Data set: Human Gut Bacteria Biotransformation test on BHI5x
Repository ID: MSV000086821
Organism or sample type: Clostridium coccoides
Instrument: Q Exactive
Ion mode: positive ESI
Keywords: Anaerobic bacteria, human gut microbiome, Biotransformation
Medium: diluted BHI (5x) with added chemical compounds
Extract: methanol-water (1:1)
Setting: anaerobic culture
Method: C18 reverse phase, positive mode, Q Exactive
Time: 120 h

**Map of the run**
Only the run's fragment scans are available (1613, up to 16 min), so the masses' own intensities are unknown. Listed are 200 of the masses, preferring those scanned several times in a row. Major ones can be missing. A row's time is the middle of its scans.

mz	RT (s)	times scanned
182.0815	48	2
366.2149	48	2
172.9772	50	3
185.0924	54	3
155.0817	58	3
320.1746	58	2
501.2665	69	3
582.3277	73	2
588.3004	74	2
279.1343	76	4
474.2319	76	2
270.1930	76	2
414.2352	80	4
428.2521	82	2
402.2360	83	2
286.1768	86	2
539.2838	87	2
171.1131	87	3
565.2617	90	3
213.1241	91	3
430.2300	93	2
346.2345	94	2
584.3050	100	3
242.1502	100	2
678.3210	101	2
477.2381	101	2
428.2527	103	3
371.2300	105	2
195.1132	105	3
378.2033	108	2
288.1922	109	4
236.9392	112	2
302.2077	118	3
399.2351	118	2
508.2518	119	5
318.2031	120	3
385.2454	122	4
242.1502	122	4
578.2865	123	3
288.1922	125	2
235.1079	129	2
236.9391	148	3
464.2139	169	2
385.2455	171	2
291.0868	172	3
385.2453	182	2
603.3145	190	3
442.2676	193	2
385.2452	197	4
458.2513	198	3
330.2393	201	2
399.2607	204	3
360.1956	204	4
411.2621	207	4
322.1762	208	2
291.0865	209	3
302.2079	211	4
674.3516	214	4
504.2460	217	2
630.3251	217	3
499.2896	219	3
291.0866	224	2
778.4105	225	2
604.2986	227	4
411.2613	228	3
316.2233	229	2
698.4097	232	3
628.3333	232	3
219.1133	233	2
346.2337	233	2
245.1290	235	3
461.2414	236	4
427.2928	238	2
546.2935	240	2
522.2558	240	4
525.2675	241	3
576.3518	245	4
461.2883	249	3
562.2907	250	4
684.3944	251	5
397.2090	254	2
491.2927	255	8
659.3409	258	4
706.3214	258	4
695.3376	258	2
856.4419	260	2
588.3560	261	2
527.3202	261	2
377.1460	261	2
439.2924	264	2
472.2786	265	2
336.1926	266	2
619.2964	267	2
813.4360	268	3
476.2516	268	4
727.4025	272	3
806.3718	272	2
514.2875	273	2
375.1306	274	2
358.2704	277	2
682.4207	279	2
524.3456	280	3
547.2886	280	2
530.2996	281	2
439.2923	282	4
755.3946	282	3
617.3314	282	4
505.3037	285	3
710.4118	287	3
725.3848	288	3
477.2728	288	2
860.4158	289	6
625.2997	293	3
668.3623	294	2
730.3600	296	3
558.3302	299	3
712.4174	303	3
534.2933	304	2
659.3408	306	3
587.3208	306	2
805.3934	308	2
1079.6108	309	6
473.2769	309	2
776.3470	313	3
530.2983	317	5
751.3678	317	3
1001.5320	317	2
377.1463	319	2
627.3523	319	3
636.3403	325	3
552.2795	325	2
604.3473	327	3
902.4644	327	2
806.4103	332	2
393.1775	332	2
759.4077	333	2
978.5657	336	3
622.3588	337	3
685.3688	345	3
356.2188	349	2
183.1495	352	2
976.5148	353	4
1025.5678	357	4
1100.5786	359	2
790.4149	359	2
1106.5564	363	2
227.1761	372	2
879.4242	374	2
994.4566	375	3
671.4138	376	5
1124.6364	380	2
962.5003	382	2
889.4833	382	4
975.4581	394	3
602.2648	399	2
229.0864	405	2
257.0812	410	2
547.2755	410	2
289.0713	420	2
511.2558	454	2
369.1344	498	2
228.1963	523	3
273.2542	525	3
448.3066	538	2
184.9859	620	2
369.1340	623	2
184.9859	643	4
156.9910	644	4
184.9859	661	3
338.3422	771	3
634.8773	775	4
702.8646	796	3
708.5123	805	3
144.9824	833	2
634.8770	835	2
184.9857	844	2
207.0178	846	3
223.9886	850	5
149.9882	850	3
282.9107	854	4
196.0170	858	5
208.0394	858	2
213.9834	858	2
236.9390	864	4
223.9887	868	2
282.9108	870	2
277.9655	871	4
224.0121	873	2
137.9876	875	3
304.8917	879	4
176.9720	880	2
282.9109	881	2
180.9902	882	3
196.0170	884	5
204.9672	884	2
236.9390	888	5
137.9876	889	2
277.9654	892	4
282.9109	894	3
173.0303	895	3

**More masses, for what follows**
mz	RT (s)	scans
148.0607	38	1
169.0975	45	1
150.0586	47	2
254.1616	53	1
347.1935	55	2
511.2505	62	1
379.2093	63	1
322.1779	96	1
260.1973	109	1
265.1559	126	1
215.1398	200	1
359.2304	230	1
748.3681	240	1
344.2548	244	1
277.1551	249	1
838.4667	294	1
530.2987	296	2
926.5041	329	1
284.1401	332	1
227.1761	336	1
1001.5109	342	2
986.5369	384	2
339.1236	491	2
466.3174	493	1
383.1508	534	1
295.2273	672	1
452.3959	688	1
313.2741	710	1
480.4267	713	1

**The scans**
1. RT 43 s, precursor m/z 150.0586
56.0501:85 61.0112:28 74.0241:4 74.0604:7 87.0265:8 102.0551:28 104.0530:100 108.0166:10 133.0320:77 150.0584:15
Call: [M+H]+, C5H11NO2S, CSCCC(N)C(=O)O, Methionine [level 2].
Assigned peaks: 150.0584: C5H12NO2S+ precursor; 133.0320: C5H9O2S+ (loss of NH3); 104.0530: C4H10NS+ (loss of CH2O2); 102.0551: C4H8NO2+ (loss of CH4S); 87.0265: C4H7S+ (loss of CH5NO2); 74.0604: C3H8NO+ (loss of C2H4OS); 74.0241: C2H4NO2+ (loss of C3H8S); 61.0112: C2H5S+ (loss of C3H7NO2); 56.0501: C3H6N+ (loss of C2H6O2S)

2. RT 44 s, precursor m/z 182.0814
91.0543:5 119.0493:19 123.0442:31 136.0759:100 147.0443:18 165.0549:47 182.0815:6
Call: Level 2: Tyrosine | C9H11NO3 | [M+H]+ | C(N)(Cc1ccc(O)cc1)C(=O)O. Compound class: Organic acids and derivatives > Carboxylic acids and derivatives.
Assigned peaks: 182.0815: C9H12NO3+ precursor; 165.0549: C9H9O3+ (loss of NH3); 147.0443: C9H7O2+ (loss of H2O + NH3); 136.0759: C8H10NO+ (loss of CH2O2); 123.0442: C7H7O2+ (loss of C2H5NO); 119.0493: C8H7O+ (loss of CH5NO2); 91.0543: C7H7+ (loss of C2H5NO3)

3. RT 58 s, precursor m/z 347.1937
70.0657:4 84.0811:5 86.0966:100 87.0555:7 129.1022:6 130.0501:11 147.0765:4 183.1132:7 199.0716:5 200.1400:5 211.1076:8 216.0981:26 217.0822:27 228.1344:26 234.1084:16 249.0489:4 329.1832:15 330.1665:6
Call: [M+H]+ of C14H26N4O6; a weak lead is Ile-Asn-Thr, CCC(C)C(N)C(=O)NC(CC(N)=O)C(=O)NC(C(=O)O)C(C)O or something close to it. Estimated probability 0.52. Class: Polypeptides.
Candidates for C14H26N4O6 [M+H]+, with the chance of each: Ile-Asn-Thr, CCC(C)C(N)C(=O)NC(CC(N)=O)C(=O)NC(C(=O)O)C(C)O, p=42%; Leu-Asn-Thr, CC(C)CC(N)C(=O)NC(CC(N)=O)C(=O)NC(C(=O)O)C(C)O, p=7%; none of these, p=51%
Assigned peaks: 330.1665: C14H24N3O6+ (loss of NH3); 329.1832: C14H25N4O5+ (loss of H2O); 234.1084: C8H16N3O5+; 228.1344: C10H18N3O3+; 217.0822: C8H13N2O5+; 216.0981: C8H14N3O4+; 211.1076: C10H15N2O3+; 200.1400: C9H18N3O2+; 199.0716: C8H11N2O4+; 183.1132: C9H15N2O2+; 147.0765: C5H11N2O3+; 130.0501: C5H8NO3+; 129.1022: C6H13N2O+; 87.0555: C3H7N2O+; 86.0966: C5H12N+; 84.0811: C5H10N+; 70.0657: C4H8N+

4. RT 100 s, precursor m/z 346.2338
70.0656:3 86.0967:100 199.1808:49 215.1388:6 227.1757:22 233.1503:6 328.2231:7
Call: [M+H]+ of C16H31N3O5; a weak lead is Leu-Leu-Thr, CC(C)CC(N)C(=O)NC(CC(C)C)C(=O)NC(C(=O)O)C(C)O or something close to it. Estimated probability 0.50. Class: Polypeptides.
Assigned peaks: 328.2231: C16H30N3O4+ (loss of H2O); 233.1503: C10H21N2O4+; 227.1757: C12H23N2O2+; 215.1388: C10H19N2O3+; 199.1808: C11H23N2O+; 86.0967: C5H12N+

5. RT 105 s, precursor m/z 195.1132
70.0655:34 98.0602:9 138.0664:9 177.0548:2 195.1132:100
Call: [M+H]+ of C10H14N2O2; a weak lead is O=C1C2CCCN2C(=O)C2CCCN12 or something close to it. Estimated probability 0.61. Class: Carboxylic acids and derivatives.
Assigned peaks: 195.1132: C10H15N2O2+ precursor; 98.0602: C5H8NO+ (loss of C5H7NO); 70.0655: C4H8N+

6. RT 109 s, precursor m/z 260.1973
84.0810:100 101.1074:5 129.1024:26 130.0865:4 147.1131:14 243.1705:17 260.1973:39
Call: Neutral formula C12H25N3O3 ([M+H]+); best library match H-Lys-Leu-OH, SMILES CC(C)CC(NC(=O)C(N)CCCCN)C(=O)O. Alternative with the same formula: Lysyl-Isoleucine (CCC(C)C(NC(=O)C(N)CCCCN)C(=O)O). Belongs to Organic acids and derivatives > Carboxylic acids and derivatives.
Assigned peaks: 260.1973: C12H26N3O3+ precursor; 243.1705: C12H23N2O3+ (loss of NH3); 147.1131: C6H15N2O2+; 130.0865: C6H12NO2+; 129.1024: C6H13N2O+; 101.1074: C5H13N2+; 84.0810: C5H10N+

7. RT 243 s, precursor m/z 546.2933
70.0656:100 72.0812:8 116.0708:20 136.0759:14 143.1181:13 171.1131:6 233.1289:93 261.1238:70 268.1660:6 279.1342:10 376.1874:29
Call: [M+H]+ of C27H39N5O7; a weak lead is CC(N)C(=O)NC(C(=O)N1CCCC1C(=O)NC(Cc1ccc(O)cc1)C(=O)N1CCCC1C(=O)O)C(C)C or something close to it. Estimated probability 0.58.
Assigned peaks: 376.1874: C19H26N3O5+; 279.1342: C14H19N2O4+; 268.1660: C13H22N3O3+; 261.1238: C14H17N2O3+; 233.1289: C13H17N2O2+; 171.1131: C8H15N2O2+; 143.1181: C7H15N2O+; 136.0759: C8H10NO+; 116.0708: C5H10NO2+; 72.0812: C4H10N+; 70.0656: C4H8N+

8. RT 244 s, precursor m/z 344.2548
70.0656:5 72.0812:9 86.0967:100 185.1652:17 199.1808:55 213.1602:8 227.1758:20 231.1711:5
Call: [M+H]+ of C17H33N3O4; a weak lead is Val-Leu-Ile, CCC(C)C(NC(=O)C(CC(C)C)NC(=O)C(N)C(C)C)C(=O)O or something close to it. Estimated probability 0.51. Class: Polypeptides.
Assigned peaks: 231.1711: C11H23N2O3+; 227.1758: C12H23N2O2+; 213.1602: C11H21N2O2+; 199.1808: C11H23N2O+; 185.1652: C10H21N2O+; 86.0967: C5H12N+; 72.0812: C4H10N+; 70.0656: C4H8N+

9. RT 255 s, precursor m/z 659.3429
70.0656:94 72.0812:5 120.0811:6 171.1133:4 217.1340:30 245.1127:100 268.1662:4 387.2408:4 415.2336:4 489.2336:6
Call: [M+H]+ of C32H46N6O9; a weak lead is CC(NC(=O)C(N)C(C)C)C(=O)N1CCCC1C(=O)NC(Cc1ccccc1)C(=O)N1CCCC1C(=O)NC(CCC(=O)O)C(=O)O or something close to it. Estimated probability 0.65. Class: Carboxylic acids and derivatives.
Assigned peaks: 268.1662: C13H22N3O3+; 245.1127: C10H17N2O5+; 217.1340: C13H17N2O+; 171.1133: C8H15N2O2+; 120.0811: C8H10N+; 72.0812: C4H10N+; 70.0656: C4H8N+

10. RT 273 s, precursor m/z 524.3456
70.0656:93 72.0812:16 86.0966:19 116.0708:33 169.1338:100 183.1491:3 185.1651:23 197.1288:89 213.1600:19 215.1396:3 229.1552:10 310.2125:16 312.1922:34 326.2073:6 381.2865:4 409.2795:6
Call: [M+H]+ of C26H45N5O6; a weak lead is CC(C)CC(NC(=O)C(N)C(C)C)C(=O)N1CCCC1C(=O)NC(C(=O)N1CCCC1C(=O)O)C(C)C or something close to it. Estimated probability 0.61. Class: Polypeptides.
Assigned peaks: 381.2865: C20H37N4O3+; 326.2073: C16H28N3O4+; 312.1922: C15H26N3O4+; 310.2125: C16H28N3O3+; 229.1552: C11H21N2O3+; 213.1600: C11H21N2O2+; 197.1288: C10H17N2O2+; 185.1651: C10H21N2O+; 169.1338: C9H17N2O+; 116.0708: C5H10NO2+; 86.0966: C5H12N+; 72.0812: C4H10N+; 70.0656: C4H8N+

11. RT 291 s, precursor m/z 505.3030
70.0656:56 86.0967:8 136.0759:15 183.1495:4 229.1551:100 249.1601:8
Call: [M+H]+ of C26H40N4O6; a weak lead is CCC(C)C(NC(=O)C1CCCN1C(=O)C(NC(=O)C(N)Cc1ccc(O)cc1)C(C)CC)C(=O)O or something close to it. Estimated probability 0.53.
Assigned peaks: 249.1601: C14H21N2O2+; 229.1551: C11H21N2O3+; 136.0759: C8H10NO+; 86.0967: C5H12N+; 70.0656: C4H8N+

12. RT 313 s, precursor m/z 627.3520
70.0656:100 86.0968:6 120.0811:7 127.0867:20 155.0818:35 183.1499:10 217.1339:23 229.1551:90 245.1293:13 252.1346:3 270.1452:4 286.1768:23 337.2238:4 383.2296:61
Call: [M+H]+ of C32H46N6O7; probably Isoleucine, L-prolyl-phenylalanyl-prolylglycyl-prolyl-, CCC(C)C(NC(=O)C1CCCN1C(=O)CNC(=O)C1CCCN1C(=O)C(Cc1ccccc1)NC(=O)C1CCCN1)C(=O)O or a near isomer. Estimated probability 0.74. Class: Polypeptides.
Assigned peaks: 383.2296: C18H31N4O5+; 286.1768: C13H24N3O4+; 245.1293: C14H17N2O2+; 229.1551: C11H21N2O3+; 217.1339: C13H17N2O+; 183.1499: C10H19N2O+; 155.0818: C7H11N2O2+; 127.0867: C6H11N2O+; 120.0811: C8H10N+; 86.0968: C5H12N+; 70.0656: C4H8N+

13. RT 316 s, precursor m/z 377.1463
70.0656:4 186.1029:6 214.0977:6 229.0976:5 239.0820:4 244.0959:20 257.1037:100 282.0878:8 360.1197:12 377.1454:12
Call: Likely Riboflavin, Cc1cc2nc3c(=O)[nH]c(=O)nc-3n(CC(O)C(O)C(O)CO)c2cc1C (C17H20N4O6, [M+H]+). Estimated probability 0.81. Class: Pteridines and derivatives.
Candidates for C17H20N4O6 [M+H]+, with the chance of each: Riboflavin, Cc1cc2nc3c(=O)[nH]c(=O)nc-3n(CC(O)C(O)C(O)CO)c2cc1C, p=81%; none of these, p=19%
Assigned peaks: 377.1454: C17H21N4O6+ precursor; 360.1197: C17H18N3O6+ (loss of NH3); 282.0878: C15H12N3O3+; 257.1037: C13H13N4O2+ (piece *Cn1c2nc(=O)[nH]c(=O)c-2nc2cc(C)c(C)cc21); 244.0959: C12H12N4O2+•; 239.0820: C14H11N2O2+; 229.0976: C13H13N2O2+; 214.0977: C12H12N3O+; 186.1029: C11H12N3+; 70.0656: C4H8N+

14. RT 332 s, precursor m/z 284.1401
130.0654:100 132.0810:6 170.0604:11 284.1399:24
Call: cyclo(L-Trp-L-Pro), C16H17N3O2, [M+H]+, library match (level 2). SMILES O=C1NC(Cc2c[nH]c3ccccc23)C(=O)N2CCCC12.
Assigned peaks: 284.1399: C16H18N3O2+ precursor; 170.0604: C11H8NO+; 132.0810: C9H10N+ (piece *Cc1c[nH]c2ccccc12); 130.0654: C9H8N+ indolylmethyl (quinolinium)

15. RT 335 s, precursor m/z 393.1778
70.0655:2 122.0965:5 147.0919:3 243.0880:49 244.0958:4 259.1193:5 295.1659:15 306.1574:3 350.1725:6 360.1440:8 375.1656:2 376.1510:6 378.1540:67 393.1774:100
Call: Likely Cc1cc2c(cc1C)N(CC(O)C(O)C(O)CO)c1[nH]c(=O)[nH]c(=O)c1N2C (C18H24N4O6, [M+H]+). Estimated probability 0.72.
Candidates for C18H24N4O6 [M+H]+, with the chance of each: Cc1cc2c(cc1C)N(CC(O)C(O)C(O)CO)c1[nH]c(=O)[nH]c(=O)c1N2C, p=72%; none of these, p=28%
Assigned peaks: 393.1774: C18H25N4O6+ precursor; 378.1540: C17H22N4O6+•; 376.1510: C18H22N3O6+ (loss of NH3); 360.1440: C17H20N4O5+•; 350.1725: C17H24N3O5+ (loss of HNCO); 295.1659: C15H23N2O4+ (loss of C3H2N2O2); 259.1193: C13H15N4O2+ (piece *N1c2cc(C)c(C)cc2N(C)c2c1[nH]c(=O)[nH]c2=O); 243.0880: C12H11N4O2+; 122.0965: C8H12N+

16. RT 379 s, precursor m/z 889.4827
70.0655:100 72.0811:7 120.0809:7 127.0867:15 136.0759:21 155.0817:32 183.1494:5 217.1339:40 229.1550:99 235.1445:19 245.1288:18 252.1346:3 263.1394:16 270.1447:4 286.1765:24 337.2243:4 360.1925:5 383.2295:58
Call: [M+H]+ of C46H64N8O10; a weak lead is CCC(C)C(NC(=O)C1CCCN1C(=O)CNC(=O)C1CCCN1C(=O)C(Cc1ccccc1)NC(=O)C1CCCN1C(=O)C(Cc1ccc(O)cc1)NC(=O)C(N)C(C)C)C(=O)O or something close to it. Estimated probability 0.52. Class: Carboxylic acids and derivatives.
Candidates for C46H64N8O10 [M+H]+, with the chance of each: CCC(C)C(NC(=O)C1CCCN1C(=O)CNC(=O)C1CCCN1C(=O)C(Cc1ccccc1)NC(=O)C1CCCN1C(=O)C(Cc1ccc(O)cc1)NC(=O)C(N)C(C)C)C(=O)O, p=23%; CCC(C)C(NC(=O)C1CCCN1C(=O)CNC(=O)C1CCCN1C(=O)C(Cc1ccccc1)NC(=O)C1CCCN1C(=O)C(NC(=O)C(N)Cc1ccc(O)cc1)C(C)C)C(=O)O (in silico), p=3%; none of these, p=74%
Assigned peaks: 383.2295: C18H31N4O5+; 360.1925: C19H26N3O4+; 337.2243: C17H29N4O3+; 286.1765: C13H24N3O4+; 270.1447: C12H20N3O4+; 263.1394: C14H19N2O3+; 245.1288: C14H17N2O2+; 235.1445: C13H19N2O2+; 229.1550: C11H21N2O3+; 217.1339: C13H17N2O+; 183.1494: C10H19N2O+; 155.0817: C7H11N2O2+; 136.0759: C8H10NO+; 127.0867: C6H11N2O+; 120.0809: C8H10N+; 72.0811: C4H10N+; 70.0655: C4H8N+

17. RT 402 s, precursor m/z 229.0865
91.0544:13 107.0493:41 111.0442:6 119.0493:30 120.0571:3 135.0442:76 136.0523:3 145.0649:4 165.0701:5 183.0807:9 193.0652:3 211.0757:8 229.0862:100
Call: Likely O=C1C=C(C=Cc2ccc(O)cc2)C=C(O)C1 (C14H12O3, [M+H]+). Estimated probability 0.75. Class: Stilbenes.
Candidates for C14H12O3 [M+H]+, with the chance of each: O=C1C=C(C=Cc2ccc(O)cc2)C=C(O)C1, p=75%; none of these, p=25%
Assigned peaks: 229.0862: C14H13O3+ precursor; 211.0757: C14H11O2+ (loss of H2O); 183.0807: C13H11O+ (loss of CH2O2); 165.0701: C13H9+ (loss of CH2O2 + H2O); 145.0649: C10H9O+ (loss of C4H4O2); 135.0442: C8H7O2+ (piece *C=CC1=CC(=O)CC(O)=C1); 119.0493: C8H7O+ (piece *C=Cc1ccc(O)cc1); 111.0442: C6H7O2+ (piece *C1=CC(=O)CC(O)=C1); 107.0493: C7H7O+; 91.0544: C7H7+ benzyl/tropylium

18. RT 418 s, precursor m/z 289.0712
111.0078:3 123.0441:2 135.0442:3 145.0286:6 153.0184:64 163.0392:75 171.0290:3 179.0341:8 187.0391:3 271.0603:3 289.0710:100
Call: [M+H]+ of C15H12O6; probably Eriodictyol, O=C1CC(c2ccc(O)c(O)c2)Oc2cc(O)cc(O)c21 or a near isomer. Estimated probability 0.89.
Candidates for C15H12O6 [M+H]+, with the chance of each: Eriodictyol, O=C1CC(c2ccc(O)c(O)c2)Oc2cc(O)cc(O)c21, p=47%; 2',3,4,4',6'-pentahydroxychalcone, O=C(C=Cc1ccc(O)c(O)c1)c1c(O)cc(O)cc1O, p=22%; none of these, p=31%
Assigned peaks: 289.0710: C15H13O6+ precursor; 271.0603: C15H11O5+ (loss of H2O); 179.0341: C9H7O4+; 163.0392: C9H7O3+; 153.0184: C7H5O4+; 145.0286: C9H5O2+; 135.0442: C8H7O2+; 111.0078: C5H3O3+

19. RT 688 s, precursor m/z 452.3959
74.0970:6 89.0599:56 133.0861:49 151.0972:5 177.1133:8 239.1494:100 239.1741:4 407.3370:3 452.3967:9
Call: [M+NH4]+ of C24H50O6; probably CCCCCCCCCCCCCCOCCOCCOCCOCCOCCO or a near isomer. Estimated probability 0.73. Class: Organooxygen compounds.
Assigned peaks: 452.3967: C24H54NO6+ precursor; 239.1494: C10H23O6+; 151.0972: C6H15O4+

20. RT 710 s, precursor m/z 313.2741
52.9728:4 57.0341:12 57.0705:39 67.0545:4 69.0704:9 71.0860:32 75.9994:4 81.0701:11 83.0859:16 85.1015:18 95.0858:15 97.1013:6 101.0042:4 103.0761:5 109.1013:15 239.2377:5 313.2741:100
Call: Probably MG 16:0, C19H38O4, as [M+H-H2O]+. Estimated probability 0.83.
Assigned peaks: 313.2741: C19H37O3+ precursor; 239.2377: C16H31O+ (loss of C3H6O2); 109.1013: C8H13+; 103.0761: C5H11O2+; 97.1013: C7H13+; 95.0858: C7H11+; 85.1015: C6H13+; 83.0859: C6H11+; 81.0701: C6H9+; 71.0860: C5H11+; 69.0704: C5H9+; 67.0545: C5H7+; 57.0705: C4H9+; 57.0341: C3H5O+

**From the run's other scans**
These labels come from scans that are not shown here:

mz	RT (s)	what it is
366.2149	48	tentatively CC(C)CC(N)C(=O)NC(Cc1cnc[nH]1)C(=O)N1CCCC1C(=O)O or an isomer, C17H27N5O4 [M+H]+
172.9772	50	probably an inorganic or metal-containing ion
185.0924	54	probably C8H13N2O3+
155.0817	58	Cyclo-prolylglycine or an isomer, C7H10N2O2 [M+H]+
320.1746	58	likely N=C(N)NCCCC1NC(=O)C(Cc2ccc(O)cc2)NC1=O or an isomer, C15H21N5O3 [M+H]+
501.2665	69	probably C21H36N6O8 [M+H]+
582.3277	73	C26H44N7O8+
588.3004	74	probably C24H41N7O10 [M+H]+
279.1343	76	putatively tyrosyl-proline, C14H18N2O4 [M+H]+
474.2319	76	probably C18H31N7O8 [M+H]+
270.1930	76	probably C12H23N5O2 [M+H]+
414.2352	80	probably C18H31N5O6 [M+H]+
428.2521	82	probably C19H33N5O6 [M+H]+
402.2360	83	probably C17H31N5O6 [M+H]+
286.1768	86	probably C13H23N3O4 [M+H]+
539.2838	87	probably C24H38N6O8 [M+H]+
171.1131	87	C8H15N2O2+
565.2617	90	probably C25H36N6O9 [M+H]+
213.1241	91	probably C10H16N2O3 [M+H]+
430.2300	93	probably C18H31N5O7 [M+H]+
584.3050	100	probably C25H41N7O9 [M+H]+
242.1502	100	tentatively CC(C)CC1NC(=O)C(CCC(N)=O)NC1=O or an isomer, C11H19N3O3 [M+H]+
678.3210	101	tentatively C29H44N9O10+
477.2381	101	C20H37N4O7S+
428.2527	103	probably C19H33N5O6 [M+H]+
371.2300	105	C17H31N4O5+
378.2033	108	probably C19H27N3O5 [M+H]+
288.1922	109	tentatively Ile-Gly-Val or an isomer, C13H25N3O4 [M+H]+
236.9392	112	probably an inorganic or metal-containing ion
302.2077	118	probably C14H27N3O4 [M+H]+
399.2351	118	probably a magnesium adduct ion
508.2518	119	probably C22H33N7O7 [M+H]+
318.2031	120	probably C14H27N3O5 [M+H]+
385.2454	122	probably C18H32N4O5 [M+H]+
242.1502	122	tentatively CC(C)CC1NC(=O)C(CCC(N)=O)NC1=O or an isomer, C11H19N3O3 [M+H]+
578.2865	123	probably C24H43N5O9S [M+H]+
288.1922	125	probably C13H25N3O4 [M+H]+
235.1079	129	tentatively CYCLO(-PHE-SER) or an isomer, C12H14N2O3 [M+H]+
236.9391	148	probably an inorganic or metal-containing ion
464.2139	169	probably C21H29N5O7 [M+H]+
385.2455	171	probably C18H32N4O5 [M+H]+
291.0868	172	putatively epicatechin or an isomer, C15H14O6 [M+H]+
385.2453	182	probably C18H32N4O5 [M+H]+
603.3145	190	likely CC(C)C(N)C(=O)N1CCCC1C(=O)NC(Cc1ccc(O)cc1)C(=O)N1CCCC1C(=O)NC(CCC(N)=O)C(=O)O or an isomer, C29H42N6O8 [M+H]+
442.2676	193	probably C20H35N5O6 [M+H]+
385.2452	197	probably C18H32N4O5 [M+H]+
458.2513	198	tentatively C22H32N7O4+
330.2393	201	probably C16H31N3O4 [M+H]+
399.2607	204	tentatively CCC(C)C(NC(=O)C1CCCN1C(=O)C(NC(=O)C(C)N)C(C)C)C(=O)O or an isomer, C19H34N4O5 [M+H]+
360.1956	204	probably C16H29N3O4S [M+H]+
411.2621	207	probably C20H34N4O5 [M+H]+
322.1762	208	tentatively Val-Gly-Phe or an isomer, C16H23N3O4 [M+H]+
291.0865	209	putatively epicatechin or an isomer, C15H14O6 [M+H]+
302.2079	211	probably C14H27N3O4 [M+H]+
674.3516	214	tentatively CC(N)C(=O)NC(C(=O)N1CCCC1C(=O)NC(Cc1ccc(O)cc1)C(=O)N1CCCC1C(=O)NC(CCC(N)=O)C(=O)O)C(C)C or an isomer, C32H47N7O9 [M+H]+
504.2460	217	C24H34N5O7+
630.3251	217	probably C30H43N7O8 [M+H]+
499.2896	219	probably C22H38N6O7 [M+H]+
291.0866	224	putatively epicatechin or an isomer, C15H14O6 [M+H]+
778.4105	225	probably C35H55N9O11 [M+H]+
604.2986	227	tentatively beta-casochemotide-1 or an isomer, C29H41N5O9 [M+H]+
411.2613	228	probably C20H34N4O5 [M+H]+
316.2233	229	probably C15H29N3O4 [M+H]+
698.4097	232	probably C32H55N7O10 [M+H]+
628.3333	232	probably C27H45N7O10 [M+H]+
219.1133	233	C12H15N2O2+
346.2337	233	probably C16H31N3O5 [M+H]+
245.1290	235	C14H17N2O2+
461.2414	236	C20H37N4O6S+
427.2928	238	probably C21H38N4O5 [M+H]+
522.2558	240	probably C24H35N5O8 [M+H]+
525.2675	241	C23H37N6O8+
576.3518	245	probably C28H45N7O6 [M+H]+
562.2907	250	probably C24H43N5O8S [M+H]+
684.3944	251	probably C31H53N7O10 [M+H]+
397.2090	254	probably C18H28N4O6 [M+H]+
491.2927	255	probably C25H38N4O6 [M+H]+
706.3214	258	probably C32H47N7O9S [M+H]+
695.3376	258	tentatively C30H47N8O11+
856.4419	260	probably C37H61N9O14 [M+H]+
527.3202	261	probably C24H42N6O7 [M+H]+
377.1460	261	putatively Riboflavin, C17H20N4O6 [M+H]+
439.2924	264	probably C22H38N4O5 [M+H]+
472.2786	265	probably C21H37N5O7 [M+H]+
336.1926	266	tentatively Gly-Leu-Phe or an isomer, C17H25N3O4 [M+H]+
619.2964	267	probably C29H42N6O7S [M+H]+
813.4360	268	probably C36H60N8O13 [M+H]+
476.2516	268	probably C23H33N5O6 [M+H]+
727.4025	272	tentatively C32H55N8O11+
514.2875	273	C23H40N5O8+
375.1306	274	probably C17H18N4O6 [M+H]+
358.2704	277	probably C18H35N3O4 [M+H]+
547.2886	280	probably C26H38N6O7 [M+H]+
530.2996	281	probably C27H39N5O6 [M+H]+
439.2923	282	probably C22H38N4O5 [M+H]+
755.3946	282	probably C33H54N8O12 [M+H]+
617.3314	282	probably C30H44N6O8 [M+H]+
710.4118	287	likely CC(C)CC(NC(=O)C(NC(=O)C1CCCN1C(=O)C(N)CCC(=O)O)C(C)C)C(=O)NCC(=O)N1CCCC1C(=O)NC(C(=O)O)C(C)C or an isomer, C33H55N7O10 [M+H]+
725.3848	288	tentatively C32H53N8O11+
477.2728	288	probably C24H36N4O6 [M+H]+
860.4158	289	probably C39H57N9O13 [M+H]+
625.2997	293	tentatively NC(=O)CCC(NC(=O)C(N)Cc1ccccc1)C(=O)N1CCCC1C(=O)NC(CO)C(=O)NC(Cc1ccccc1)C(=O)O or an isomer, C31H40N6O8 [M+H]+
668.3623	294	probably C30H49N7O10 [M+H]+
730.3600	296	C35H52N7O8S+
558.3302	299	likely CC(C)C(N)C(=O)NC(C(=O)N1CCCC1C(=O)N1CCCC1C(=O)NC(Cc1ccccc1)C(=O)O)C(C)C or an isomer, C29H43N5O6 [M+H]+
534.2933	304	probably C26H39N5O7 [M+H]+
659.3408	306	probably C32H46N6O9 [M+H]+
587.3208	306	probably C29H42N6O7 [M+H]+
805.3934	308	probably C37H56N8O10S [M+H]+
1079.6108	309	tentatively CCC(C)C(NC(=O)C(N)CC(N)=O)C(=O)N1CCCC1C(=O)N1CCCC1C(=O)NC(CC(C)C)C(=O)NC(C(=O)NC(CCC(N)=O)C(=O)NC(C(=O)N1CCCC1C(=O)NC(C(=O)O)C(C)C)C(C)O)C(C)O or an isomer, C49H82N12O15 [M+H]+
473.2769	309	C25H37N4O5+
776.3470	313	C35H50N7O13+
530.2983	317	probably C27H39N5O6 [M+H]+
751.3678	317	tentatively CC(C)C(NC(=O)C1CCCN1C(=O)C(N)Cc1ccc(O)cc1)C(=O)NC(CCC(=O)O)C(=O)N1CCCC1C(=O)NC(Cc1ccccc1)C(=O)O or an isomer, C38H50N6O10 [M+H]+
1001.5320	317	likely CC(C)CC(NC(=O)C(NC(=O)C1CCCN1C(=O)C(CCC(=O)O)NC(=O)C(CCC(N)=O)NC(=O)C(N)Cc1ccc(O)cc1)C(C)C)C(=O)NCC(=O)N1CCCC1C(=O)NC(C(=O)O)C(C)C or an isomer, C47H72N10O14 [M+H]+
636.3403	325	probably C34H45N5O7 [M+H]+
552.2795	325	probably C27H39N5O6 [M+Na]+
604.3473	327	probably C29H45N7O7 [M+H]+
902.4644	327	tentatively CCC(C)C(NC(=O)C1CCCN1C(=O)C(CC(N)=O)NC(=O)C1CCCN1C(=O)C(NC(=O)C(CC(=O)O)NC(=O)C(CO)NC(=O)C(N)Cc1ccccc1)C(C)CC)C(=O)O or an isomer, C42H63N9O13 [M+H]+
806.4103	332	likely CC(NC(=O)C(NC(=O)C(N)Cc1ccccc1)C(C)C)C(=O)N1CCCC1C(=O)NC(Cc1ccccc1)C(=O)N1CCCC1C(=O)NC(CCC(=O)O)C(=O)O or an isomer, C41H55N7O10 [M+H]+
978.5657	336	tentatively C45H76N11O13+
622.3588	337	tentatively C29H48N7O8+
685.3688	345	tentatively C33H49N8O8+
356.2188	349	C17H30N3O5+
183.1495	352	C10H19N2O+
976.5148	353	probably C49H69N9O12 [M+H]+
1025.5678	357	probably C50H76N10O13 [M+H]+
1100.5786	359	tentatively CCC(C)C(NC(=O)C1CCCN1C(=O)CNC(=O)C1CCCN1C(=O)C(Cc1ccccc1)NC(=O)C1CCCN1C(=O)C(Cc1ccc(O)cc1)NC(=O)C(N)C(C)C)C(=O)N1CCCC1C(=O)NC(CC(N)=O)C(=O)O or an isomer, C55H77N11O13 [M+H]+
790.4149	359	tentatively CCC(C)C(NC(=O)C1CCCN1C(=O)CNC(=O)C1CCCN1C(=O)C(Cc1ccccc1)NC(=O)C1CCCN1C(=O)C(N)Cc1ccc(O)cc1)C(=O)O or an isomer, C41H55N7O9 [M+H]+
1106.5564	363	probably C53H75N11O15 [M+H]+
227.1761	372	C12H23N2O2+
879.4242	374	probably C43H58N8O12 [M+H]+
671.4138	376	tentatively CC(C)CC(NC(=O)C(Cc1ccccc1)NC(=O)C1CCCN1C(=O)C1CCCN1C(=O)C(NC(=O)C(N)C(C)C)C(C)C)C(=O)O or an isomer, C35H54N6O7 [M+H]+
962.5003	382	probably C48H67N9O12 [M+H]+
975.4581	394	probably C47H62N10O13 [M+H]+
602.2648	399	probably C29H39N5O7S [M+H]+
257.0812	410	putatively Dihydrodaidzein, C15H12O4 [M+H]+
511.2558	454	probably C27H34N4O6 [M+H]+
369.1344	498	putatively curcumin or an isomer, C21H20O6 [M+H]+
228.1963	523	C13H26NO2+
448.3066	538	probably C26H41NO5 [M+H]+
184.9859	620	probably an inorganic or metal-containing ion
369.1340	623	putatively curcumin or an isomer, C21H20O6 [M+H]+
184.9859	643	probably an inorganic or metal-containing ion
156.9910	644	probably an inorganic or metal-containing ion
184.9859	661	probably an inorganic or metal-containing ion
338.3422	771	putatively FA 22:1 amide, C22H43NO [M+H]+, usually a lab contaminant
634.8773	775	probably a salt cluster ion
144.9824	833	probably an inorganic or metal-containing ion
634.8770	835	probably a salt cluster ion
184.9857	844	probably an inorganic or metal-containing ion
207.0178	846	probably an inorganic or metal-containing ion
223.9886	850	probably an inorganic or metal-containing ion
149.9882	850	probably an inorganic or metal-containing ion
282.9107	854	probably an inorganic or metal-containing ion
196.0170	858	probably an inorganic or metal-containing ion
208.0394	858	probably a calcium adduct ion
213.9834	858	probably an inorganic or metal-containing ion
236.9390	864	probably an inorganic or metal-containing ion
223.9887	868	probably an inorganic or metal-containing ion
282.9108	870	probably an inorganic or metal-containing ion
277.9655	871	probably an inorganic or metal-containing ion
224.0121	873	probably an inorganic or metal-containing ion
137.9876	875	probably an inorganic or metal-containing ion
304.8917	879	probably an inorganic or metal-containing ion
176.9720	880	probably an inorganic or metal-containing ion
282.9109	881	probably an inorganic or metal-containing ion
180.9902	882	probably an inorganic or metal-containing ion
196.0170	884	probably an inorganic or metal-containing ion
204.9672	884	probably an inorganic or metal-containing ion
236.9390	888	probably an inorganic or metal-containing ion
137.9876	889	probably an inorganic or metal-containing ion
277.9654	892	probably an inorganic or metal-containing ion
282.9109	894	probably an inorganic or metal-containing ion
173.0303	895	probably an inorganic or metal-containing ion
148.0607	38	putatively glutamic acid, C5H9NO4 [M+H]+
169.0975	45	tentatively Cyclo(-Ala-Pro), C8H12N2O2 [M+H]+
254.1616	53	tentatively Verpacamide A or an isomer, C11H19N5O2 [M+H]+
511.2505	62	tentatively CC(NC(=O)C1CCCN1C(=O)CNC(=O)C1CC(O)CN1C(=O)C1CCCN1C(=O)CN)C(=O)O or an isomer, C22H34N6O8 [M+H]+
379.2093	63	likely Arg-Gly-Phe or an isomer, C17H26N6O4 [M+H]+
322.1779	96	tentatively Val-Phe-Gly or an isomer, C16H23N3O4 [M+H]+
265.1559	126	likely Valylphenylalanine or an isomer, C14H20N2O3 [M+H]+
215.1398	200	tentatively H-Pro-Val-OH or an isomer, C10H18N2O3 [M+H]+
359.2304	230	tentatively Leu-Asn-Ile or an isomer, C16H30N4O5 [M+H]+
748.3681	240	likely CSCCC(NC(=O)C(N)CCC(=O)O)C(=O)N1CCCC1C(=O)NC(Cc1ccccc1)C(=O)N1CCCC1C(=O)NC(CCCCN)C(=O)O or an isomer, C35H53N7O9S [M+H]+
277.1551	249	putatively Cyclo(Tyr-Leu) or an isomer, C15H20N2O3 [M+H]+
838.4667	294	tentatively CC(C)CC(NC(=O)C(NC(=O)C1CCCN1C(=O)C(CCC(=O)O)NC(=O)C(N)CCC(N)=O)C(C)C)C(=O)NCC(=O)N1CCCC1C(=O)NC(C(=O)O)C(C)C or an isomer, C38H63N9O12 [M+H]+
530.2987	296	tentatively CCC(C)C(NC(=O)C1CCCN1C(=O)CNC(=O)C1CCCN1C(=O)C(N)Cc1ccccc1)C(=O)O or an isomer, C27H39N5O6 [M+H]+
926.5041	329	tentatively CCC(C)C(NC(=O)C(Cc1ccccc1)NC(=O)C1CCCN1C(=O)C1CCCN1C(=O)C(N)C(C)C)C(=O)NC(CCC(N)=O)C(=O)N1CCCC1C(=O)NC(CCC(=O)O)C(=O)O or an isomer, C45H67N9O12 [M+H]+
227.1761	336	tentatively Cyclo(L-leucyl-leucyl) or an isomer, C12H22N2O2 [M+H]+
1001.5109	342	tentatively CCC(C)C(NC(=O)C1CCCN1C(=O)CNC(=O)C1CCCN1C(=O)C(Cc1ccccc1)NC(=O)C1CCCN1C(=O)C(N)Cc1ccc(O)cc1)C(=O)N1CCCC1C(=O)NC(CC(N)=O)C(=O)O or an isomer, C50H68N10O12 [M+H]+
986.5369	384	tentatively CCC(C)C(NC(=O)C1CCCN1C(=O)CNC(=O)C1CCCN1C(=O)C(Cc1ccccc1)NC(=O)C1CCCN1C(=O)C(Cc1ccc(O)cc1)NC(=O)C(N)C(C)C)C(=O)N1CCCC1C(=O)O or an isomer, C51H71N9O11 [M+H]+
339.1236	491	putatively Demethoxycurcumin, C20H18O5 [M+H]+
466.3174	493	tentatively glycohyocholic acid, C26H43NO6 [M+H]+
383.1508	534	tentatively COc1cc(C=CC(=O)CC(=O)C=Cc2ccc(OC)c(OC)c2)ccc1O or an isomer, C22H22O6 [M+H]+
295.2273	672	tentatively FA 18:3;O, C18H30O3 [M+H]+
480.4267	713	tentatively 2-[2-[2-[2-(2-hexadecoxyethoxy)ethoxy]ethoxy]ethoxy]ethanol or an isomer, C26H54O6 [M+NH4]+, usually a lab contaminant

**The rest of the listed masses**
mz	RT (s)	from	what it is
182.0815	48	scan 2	putatively Tyrosine, C9H11NO3 [M+H]+
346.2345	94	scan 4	tentatively Leu-Leu-Thr or an isomer, C16H31N3O5 [M+H]+
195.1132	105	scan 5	tentatively O=C1C2CCCN2C(=O)C2CCCN12 or an isomer, C10H14N2O2 [M+H]+
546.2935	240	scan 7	tentatively CC(N)C(=O)NC(C(=O)N1CCCC1C(=O)NC(Cc1ccc(O)cc1)C(=O)N1CCCC1C(=O)O)C(C)C or an isomer, C27H39N5O7 [M+H]+
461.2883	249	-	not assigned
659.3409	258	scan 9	tentatively CC(NC(=O)C(N)C(C)C)C(=O)N1CCCC1C(=O)NC(Cc1ccccc1)C(=O)N1CCCC1C(=O)NC(CCC(=O)O)C(=O)O or an isomer, C32H46N6O9 [M+H]+
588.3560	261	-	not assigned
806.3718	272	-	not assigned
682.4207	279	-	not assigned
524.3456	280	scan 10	tentatively CC(C)CC(NC(=O)C(N)C(C)C)C(=O)N1CCCC1C(=O)NC(C(=O)N1CCCC1C(=O)O)C(C)C or an isomer, C26H45N5O6 [M+H]+
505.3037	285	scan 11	tentatively CCC(C)C(NC(=O)C1CCCN1C(=O)C(NC(=O)C(N)Cc1ccc(O)cc1)C(C)CC)C(=O)O or an isomer, C26H40N4O6 [M+H]+
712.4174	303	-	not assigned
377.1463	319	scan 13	likely Riboflavin, C17H20N4O6 [M+H]+
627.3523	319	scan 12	likely Isoleucine, L-prolyl-phenylalanyl-prolylglycyl-prolyl- or an isomer, C32H46N6O7 [M+H]+
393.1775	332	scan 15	likely Cc1cc2c(cc1C)N(CC(O)C(O)C(O)CO)c1[nH]c(=O)[nH]c(=O)c1N2C, C18H24N4O6 [M+H]+
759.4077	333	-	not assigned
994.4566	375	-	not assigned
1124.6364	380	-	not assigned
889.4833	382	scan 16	tentatively CCC(C)C(NC(=O)C1CCCN1C(=O)CNC(=O)C1CCCN1C(=O)C(Cc1ccccc1)NC(=O)C1CCCN1C(=O)C(Cc1ccc(O)cc1)NC(=O)C(N)C(C)C)C(=O)O or an isomer, C46H64N8O10 [M+H]+
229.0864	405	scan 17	likely O=C1C=C(C=Cc2ccc(O)cc2)C=C(O)C1, C14H12O3 [M+H]+
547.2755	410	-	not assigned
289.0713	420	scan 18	likely Eriodictyol or an isomer, C15H12O6 [M+H]+
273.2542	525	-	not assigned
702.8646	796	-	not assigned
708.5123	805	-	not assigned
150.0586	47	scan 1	putatively Methionine, C5H11NO2S [M+H]+
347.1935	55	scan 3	tentatively Ile-Asn-Thr or an isomer, C14H26N4O6 [M+H]+
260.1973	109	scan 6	putatively H-Lys-Leu-OH or an isomer, C12H25N3O3 [M+H]+
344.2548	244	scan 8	tentatively Val-Leu-Ile or an isomer, C17H33N3O4 [M+H]+
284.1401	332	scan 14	putatively cyclo(L-Trp-L-Pro), C16H17N3O2 [M+H]+
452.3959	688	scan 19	likely CCCCCCCCCCCCCCOCCOCCOCCOCCOCCO or an isomer, C24H50O6 [M+NH4]+, usually a lab contaminant
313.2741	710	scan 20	likely MG 16:0, C19H38O4 [M+H-H2O]+

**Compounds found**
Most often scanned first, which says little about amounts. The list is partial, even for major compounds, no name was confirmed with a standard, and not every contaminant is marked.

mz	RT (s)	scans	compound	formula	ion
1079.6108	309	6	tentatively CCC(C)C(NC(=O)C(N)CC(N)=O)C(=O)N1CCCC1C(=O)N1CCCC1C(=O)NC(CC(C)C)C(=O)NC(C(=O)NC(CCC(N)=O)C(=O)NC(C(=O)N1CCCC1C(=O)NC(C(=O)O)C(C)C)C(C)O)C(C)O or an isomer	C49H82N12O15	[M+H]+
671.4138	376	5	tentatively CC(C)CC(NC(=O)C(Cc1ccccc1)NC(=O)C1CCCN1C(=O)C1CCCN1C(=O)C(NC(=O)C(N)C(C)C)C(C)C)C(=O)O or an isomer	C35H54N6O7	[M+H]+
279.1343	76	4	putatively tyrosyl-proline	C14H18N2O4	[M+H]+
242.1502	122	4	tentatively CC(C)CC1NC(=O)C(CCC(N)=O)NC1=O or an isomer	C11H19N3O3	[M+H]+
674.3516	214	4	tentatively CC(N)C(=O)NC(C(=O)N1CCCC1C(=O)NC(Cc1ccc(O)cc1)C(=O)N1CCCC1C(=O)NC(CCC(N)=O)C(=O)O)C(C)C or an isomer	C32H47N7O9	[M+H]+
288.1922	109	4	tentatively Ile-Gly-Val or an isomer	C13H25N3O4	[M+H]+
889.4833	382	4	tentatively CCC(C)C(NC(=O)C1CCCN1C(=O)CNC(=O)C1CCCN1C(=O)C(Cc1ccccc1)NC(=O)C1CCCN1C(=O)C(Cc1ccc(O)cc1)NC(=O)C(N)C(C)C)C(=O)O or an isomer	C46H64N8O10	[M+H]+
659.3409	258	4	tentatively CC(NC(=O)C(N)C(C)C)C(=O)N1CCCC1C(=O)NC(Cc1ccccc1)C(=O)N1CCCC1C(=O)NC(CCC(=O)O)C(=O)O or an isomer	C32H46N6O9	[M+H]+
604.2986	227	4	tentatively beta-casochemotide-1 or an isomer	C29H41N5O9	[M+H]+
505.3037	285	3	tentatively CCC(C)C(NC(=O)C1CCCN1C(=O)C(NC(=O)C(N)Cc1ccc(O)cc1)C(C)CC)C(=O)O or an isomer	C26H40N4O6	[M+H]+
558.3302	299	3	likely CC(C)C(N)C(=O)NC(C(=O)N1CCCC1C(=O)N1CCCC1C(=O)NC(Cc1ccccc1)C(=O)O)C(C)C or an isomer	C29H43N5O6	[M+H]+
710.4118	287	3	likely CC(C)CC(NC(=O)C(NC(=O)C1CCCN1C(=O)C(N)CCC(=O)O)C(C)C)C(=O)NCC(=O)N1CCCC1C(=O)NC(C(=O)O)C(C)C or an isomer	C33H55N7O10	[M+H]+
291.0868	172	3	putatively epicatechin or an isomer	C15H14O6	[M+H]+
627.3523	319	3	likely Isoleucine, L-prolyl-phenylalanyl-prolylglycyl-prolyl- or an isomer	C32H46N6O7	[M+H]+
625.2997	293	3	tentatively NC(=O)CCC(NC(=O)C(N)Cc1ccccc1)C(=O)N1CCCC1C(=O)NC(CO)C(=O)NC(Cc1ccccc1)C(=O)O or an isomer	C31H40N6O8	[M+H]+
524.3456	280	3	tentatively CC(C)CC(NC(=O)C(N)C(C)C)C(=O)N1CCCC1C(=O)NC(C(=O)N1CCCC1C(=O)O)C(C)C or an isomer	C26H45N5O6	[M+H]+
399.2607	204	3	tentatively CCC(C)C(NC(=O)C1CCCN1C(=O)C(NC(=O)C(C)N)C(C)C)C(=O)O or an isomer	C19H34N4O5	[M+H]+
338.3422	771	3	putatively FA 22:1 amide, usually a lab contaminant	C22H43NO	[M+H]+
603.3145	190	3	likely CC(C)C(N)C(=O)N1CCCC1C(=O)NC(Cc1ccc(O)cc1)C(=O)N1CCCC1C(=O)NC(CCC(N)=O)C(=O)O or an isomer	C29H42N6O8	[M+H]+
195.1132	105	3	tentatively O=C1C2CCCN2C(=O)C2CCCN12 or an isomer	C10H14N2O2	[M+H]+
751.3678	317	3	tentatively CC(C)C(NC(=O)C1CCCN1C(=O)C(N)Cc1ccc(O)cc1)C(=O)NC(CCC(=O)O)C(=O)N1CCCC1C(=O)NC(Cc1ccccc1)C(=O)O or an isomer	C38H50N6O10	[M+H]+
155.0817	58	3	Cyclo-prolylglycine or an isomer	C7H10N2O2	[M+H]+
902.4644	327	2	tentatively CCC(C)C(NC(=O)C1CCCN1C(=O)C(CC(N)=O)NC(=O)C1CCCN1C(=O)C(NC(=O)C(CC(=O)O)NC(=O)C(CO)NC(=O)C(N)Cc1ccccc1)C(C)CC)C(=O)O or an isomer	C42H63N9O13	[M+H]+
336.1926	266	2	tentatively Gly-Leu-Phe or an isomer	C17H25N3O4	[M+H]+
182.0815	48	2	putatively Tyrosine	C9H11NO3	[M+H]+
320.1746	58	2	likely N=C(N)NCCCC1NC(=O)C(Cc2ccc(O)cc2)NC1=O or an isomer	C15H21N5O3	[M+H]+
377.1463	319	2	likely Riboflavin	C17H20N4O6	[M+H]+
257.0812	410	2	putatively Dihydrodaidzein	C15H12O4	[M+H]+
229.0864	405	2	likely O=C1C=C(C=Cc2ccc(O)cc2)C=C(O)C1	C14H12O3	[M+H]+
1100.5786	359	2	tentatively CCC(C)C(NC(=O)C1CCCN1C(=O)CNC(=O)C1CCCN1C(=O)C(Cc1ccccc1)NC(=O)C1CCCN1C(=O)C(Cc1ccc(O)cc1)NC(=O)C(N)C(C)C)C(=O)N1CCCC1C(=O)NC(CC(N)=O)C(=O)O or an isomer	C55H77N11O13	[M+H]+
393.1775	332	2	likely Cc1cc2c(cc1C)N(CC(O)C(O)C(O)CO)c1[nH]c(=O)[nH]c(=O)c1N2C	C18H24N4O6	[M+H]+
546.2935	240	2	tentatively CC(N)C(=O)NC(C(=O)N1CCCC1C(=O)NC(Cc1ccc(O)cc1)C(=O)N1CCCC1C(=O)O)C(C)C or an isomer	C27H39N5O7	[M+H]+
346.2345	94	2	tentatively Leu-Leu-Thr or an isomer	C16H31N3O5	[M+H]+
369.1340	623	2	putatively curcumin or an isomer	C21H20O6	[M+H]+
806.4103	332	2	likely CC(NC(=O)C(NC(=O)C(N)Cc1ccccc1)C(C)C)C(=O)N1CCCC1C(=O)NC(Cc1ccccc1)C(=O)N1CCCC1C(=O)NC(CCC(=O)O)C(=O)O or an isomer	C41H55N7O10	[M+H]+
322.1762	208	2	tentatively Val-Gly-Phe or an isomer	C16H23N3O4	[M+H]+
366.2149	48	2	tentatively CC(C)CC(N)C(=O)NC(Cc1cnc[nH]1)C(=O)N1CCCC1C(=O)O or an isomer	C17H27N5O4	[M+H]+
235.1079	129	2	tentatively CYCLO(-PHE-SER) or an isomer	C12H14N2O3	[M+H]+
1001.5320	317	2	likely CC(C)CC(NC(=O)C(NC(=O)C1CCCN1C(=O)C(CCC(=O)O)NC(=O)C(CCC(N)=O)NC(=O)C(N)Cc1ccc(O)cc1)C(C)C)C(=O)NCC(=O)N1CCCC1C(=O)NC(C(=O)O)C(C)C or an isomer	C47H72N10O14	[M+H]+
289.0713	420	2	likely Eriodictyol or an isomer	C15H12O6	[M+H]+
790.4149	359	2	tentatively CCC(C)C(NC(=O)C1CCCN1C(=O)CNC(=O)C1CCCN1C(=O)C(Cc1ccccc1)NC(=O)C1CCCN1C(=O)C(N)Cc1ccc(O)cc1)C(=O)O or an isomer	C41H55N7O9	[M+H]+
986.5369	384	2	tentatively CCC(C)C(NC(=O)C1CCCN1C(=O)CNC(=O)C1CCCN1C(=O)C(Cc1ccccc1)NC(=O)C1CCCN1C(=O)C(Cc1ccc(O)cc1)NC(=O)C(N)C(C)C)C(=O)N1CCCC1C(=O)O or an isomer	C51H71N9O11	[M+H]+
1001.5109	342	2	tentatively CCC(C)C(NC(=O)C1CCCN1C(=O)CNC(=O)C1CCCN1C(=O)C(Cc1ccccc1)NC(=O)C1CCCN1C(=O)C(N)Cc1ccc(O)cc1)C(=O)N1CCCC1C(=O)NC(CC(N)=O)C(=O)O or an isomer	C50H68N10O12	[M+H]+
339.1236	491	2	putatively Demethoxycurcumin	C20H18O5	[M+H]+
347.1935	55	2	tentatively Ile-Asn-Thr or an isomer	C14H26N4O6	[M+H]+
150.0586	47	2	putatively Methionine	C5H11NO2S	[M+H]+
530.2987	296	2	tentatively CCC(C)C(NC(=O)C1CCCN1C(=O)CNC(=O)C1CCCN1C(=O)C(N)Cc1ccccc1)C(=O)O or an isomer	C27H39N5O6	[M+H]+
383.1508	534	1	tentatively COc1cc(C=CC(=O)CC(=O)C=Cc2ccc(OC)c(OC)c2)ccc1O or an isomer	C22H22O6	[M+H]+
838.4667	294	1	tentatively CC(C)CC(NC(=O)C(NC(=O)C1CCCN1C(=O)C(CCC(=O)O)NC(=O)C(N)CCC(N)=O)C(C)C)C(=O)NCC(=O)N1CCCC1C(=O)NC(C(=O)O)C(C)C or an isomer	C38H63N9O12	[M+H]+
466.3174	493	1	tentatively glycohyocholic acid	C26H43NO6	[M+H]+
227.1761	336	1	tentatively Cyclo(L-leucyl-leucyl) or an isomer	C12H22N2O2	[M+H]+
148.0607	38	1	putatively glutamic acid	C5H9NO4	[M+H]+
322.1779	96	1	tentatively Val-Phe-Gly or an isomer	C16H23N3O4	[M+H]+
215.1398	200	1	tentatively H-Pro-Val-OH or an isomer	C10H18N2O3	[M+H]+
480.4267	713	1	tentatively 2-[2-[2-[2-(2-hexadecoxyethoxy)ethoxy]ethoxy]ethoxy]ethanol or an isomer, usually a lab contaminant	C26H54O6	[M+NH4]+
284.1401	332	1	putatively cyclo(L-Trp-L-Pro)	C16H17N3O2	[M+H]+
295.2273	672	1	tentatively FA 18:3;O	C18H30O3	[M+H]+
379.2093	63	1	likely Arg-Gly-Phe or an isomer	C17H26N6O4	[M+H]+
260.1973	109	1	putatively H-Lys-Leu-OH or an isomer	C12H25N3O3	[M+H]+
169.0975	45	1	tentatively Cyclo(-Ala-Pro)	C8H12N2O2	[M+H]+
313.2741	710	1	likely MG 16:0	C19H38O4	[M+H-H2O]+
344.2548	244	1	tentatively Val-Leu-Ile or an isomer	C17H33N3O4	[M+H]+
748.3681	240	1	likely CSCCC(NC(=O)C(N)CCC(=O)O)C(=O)N1CCCC1C(=O)NC(Cc1ccccc1)C(=O)N1CCCC1C(=O)NC(CCCCN)C(=O)O or an isomer	C35H53N7O9S	[M+H]+
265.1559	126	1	likely Valylphenylalanine or an isomer	C14H20N2O3	[M+H]+
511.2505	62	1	tentatively CC(NC(=O)C1CCCN1C(=O)CNC(=O)C1CC(O)CN1C(=O)C1CCCN1C(=O)CN)C(=O)O or an isomer	C22H34N6O8	[M+H]+
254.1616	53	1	tentatively Verpacamide A or an isomer	C11H19N5O2	[M+H]+
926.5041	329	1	tentatively CCC(C)C(NC(=O)C(Cc1ccccc1)NC(=O)C1CCCN1C(=O)C1CCCN1C(=O)C(N)C(C)C)C(=O)NC(CCC(N)=O)C(=O)N1CCCC1C(=O)NC(CCC(=O)O)C(=O)O or an isomer	C45H67N9O12	[M+H]+
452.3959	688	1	likely CCCCCCCCCCCCCCOCCOCCOCCOCCOCCO or an isomer, usually a lab contaminant	C24H50O6	[M+NH4]+
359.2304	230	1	tentatively Leu-Asn-Ile or an isomer	C16H30N4O5	[M+H]+
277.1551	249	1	putatively Cyclo(Tyr-Leu) or an isomer	C15H20N2O3	[M+H]+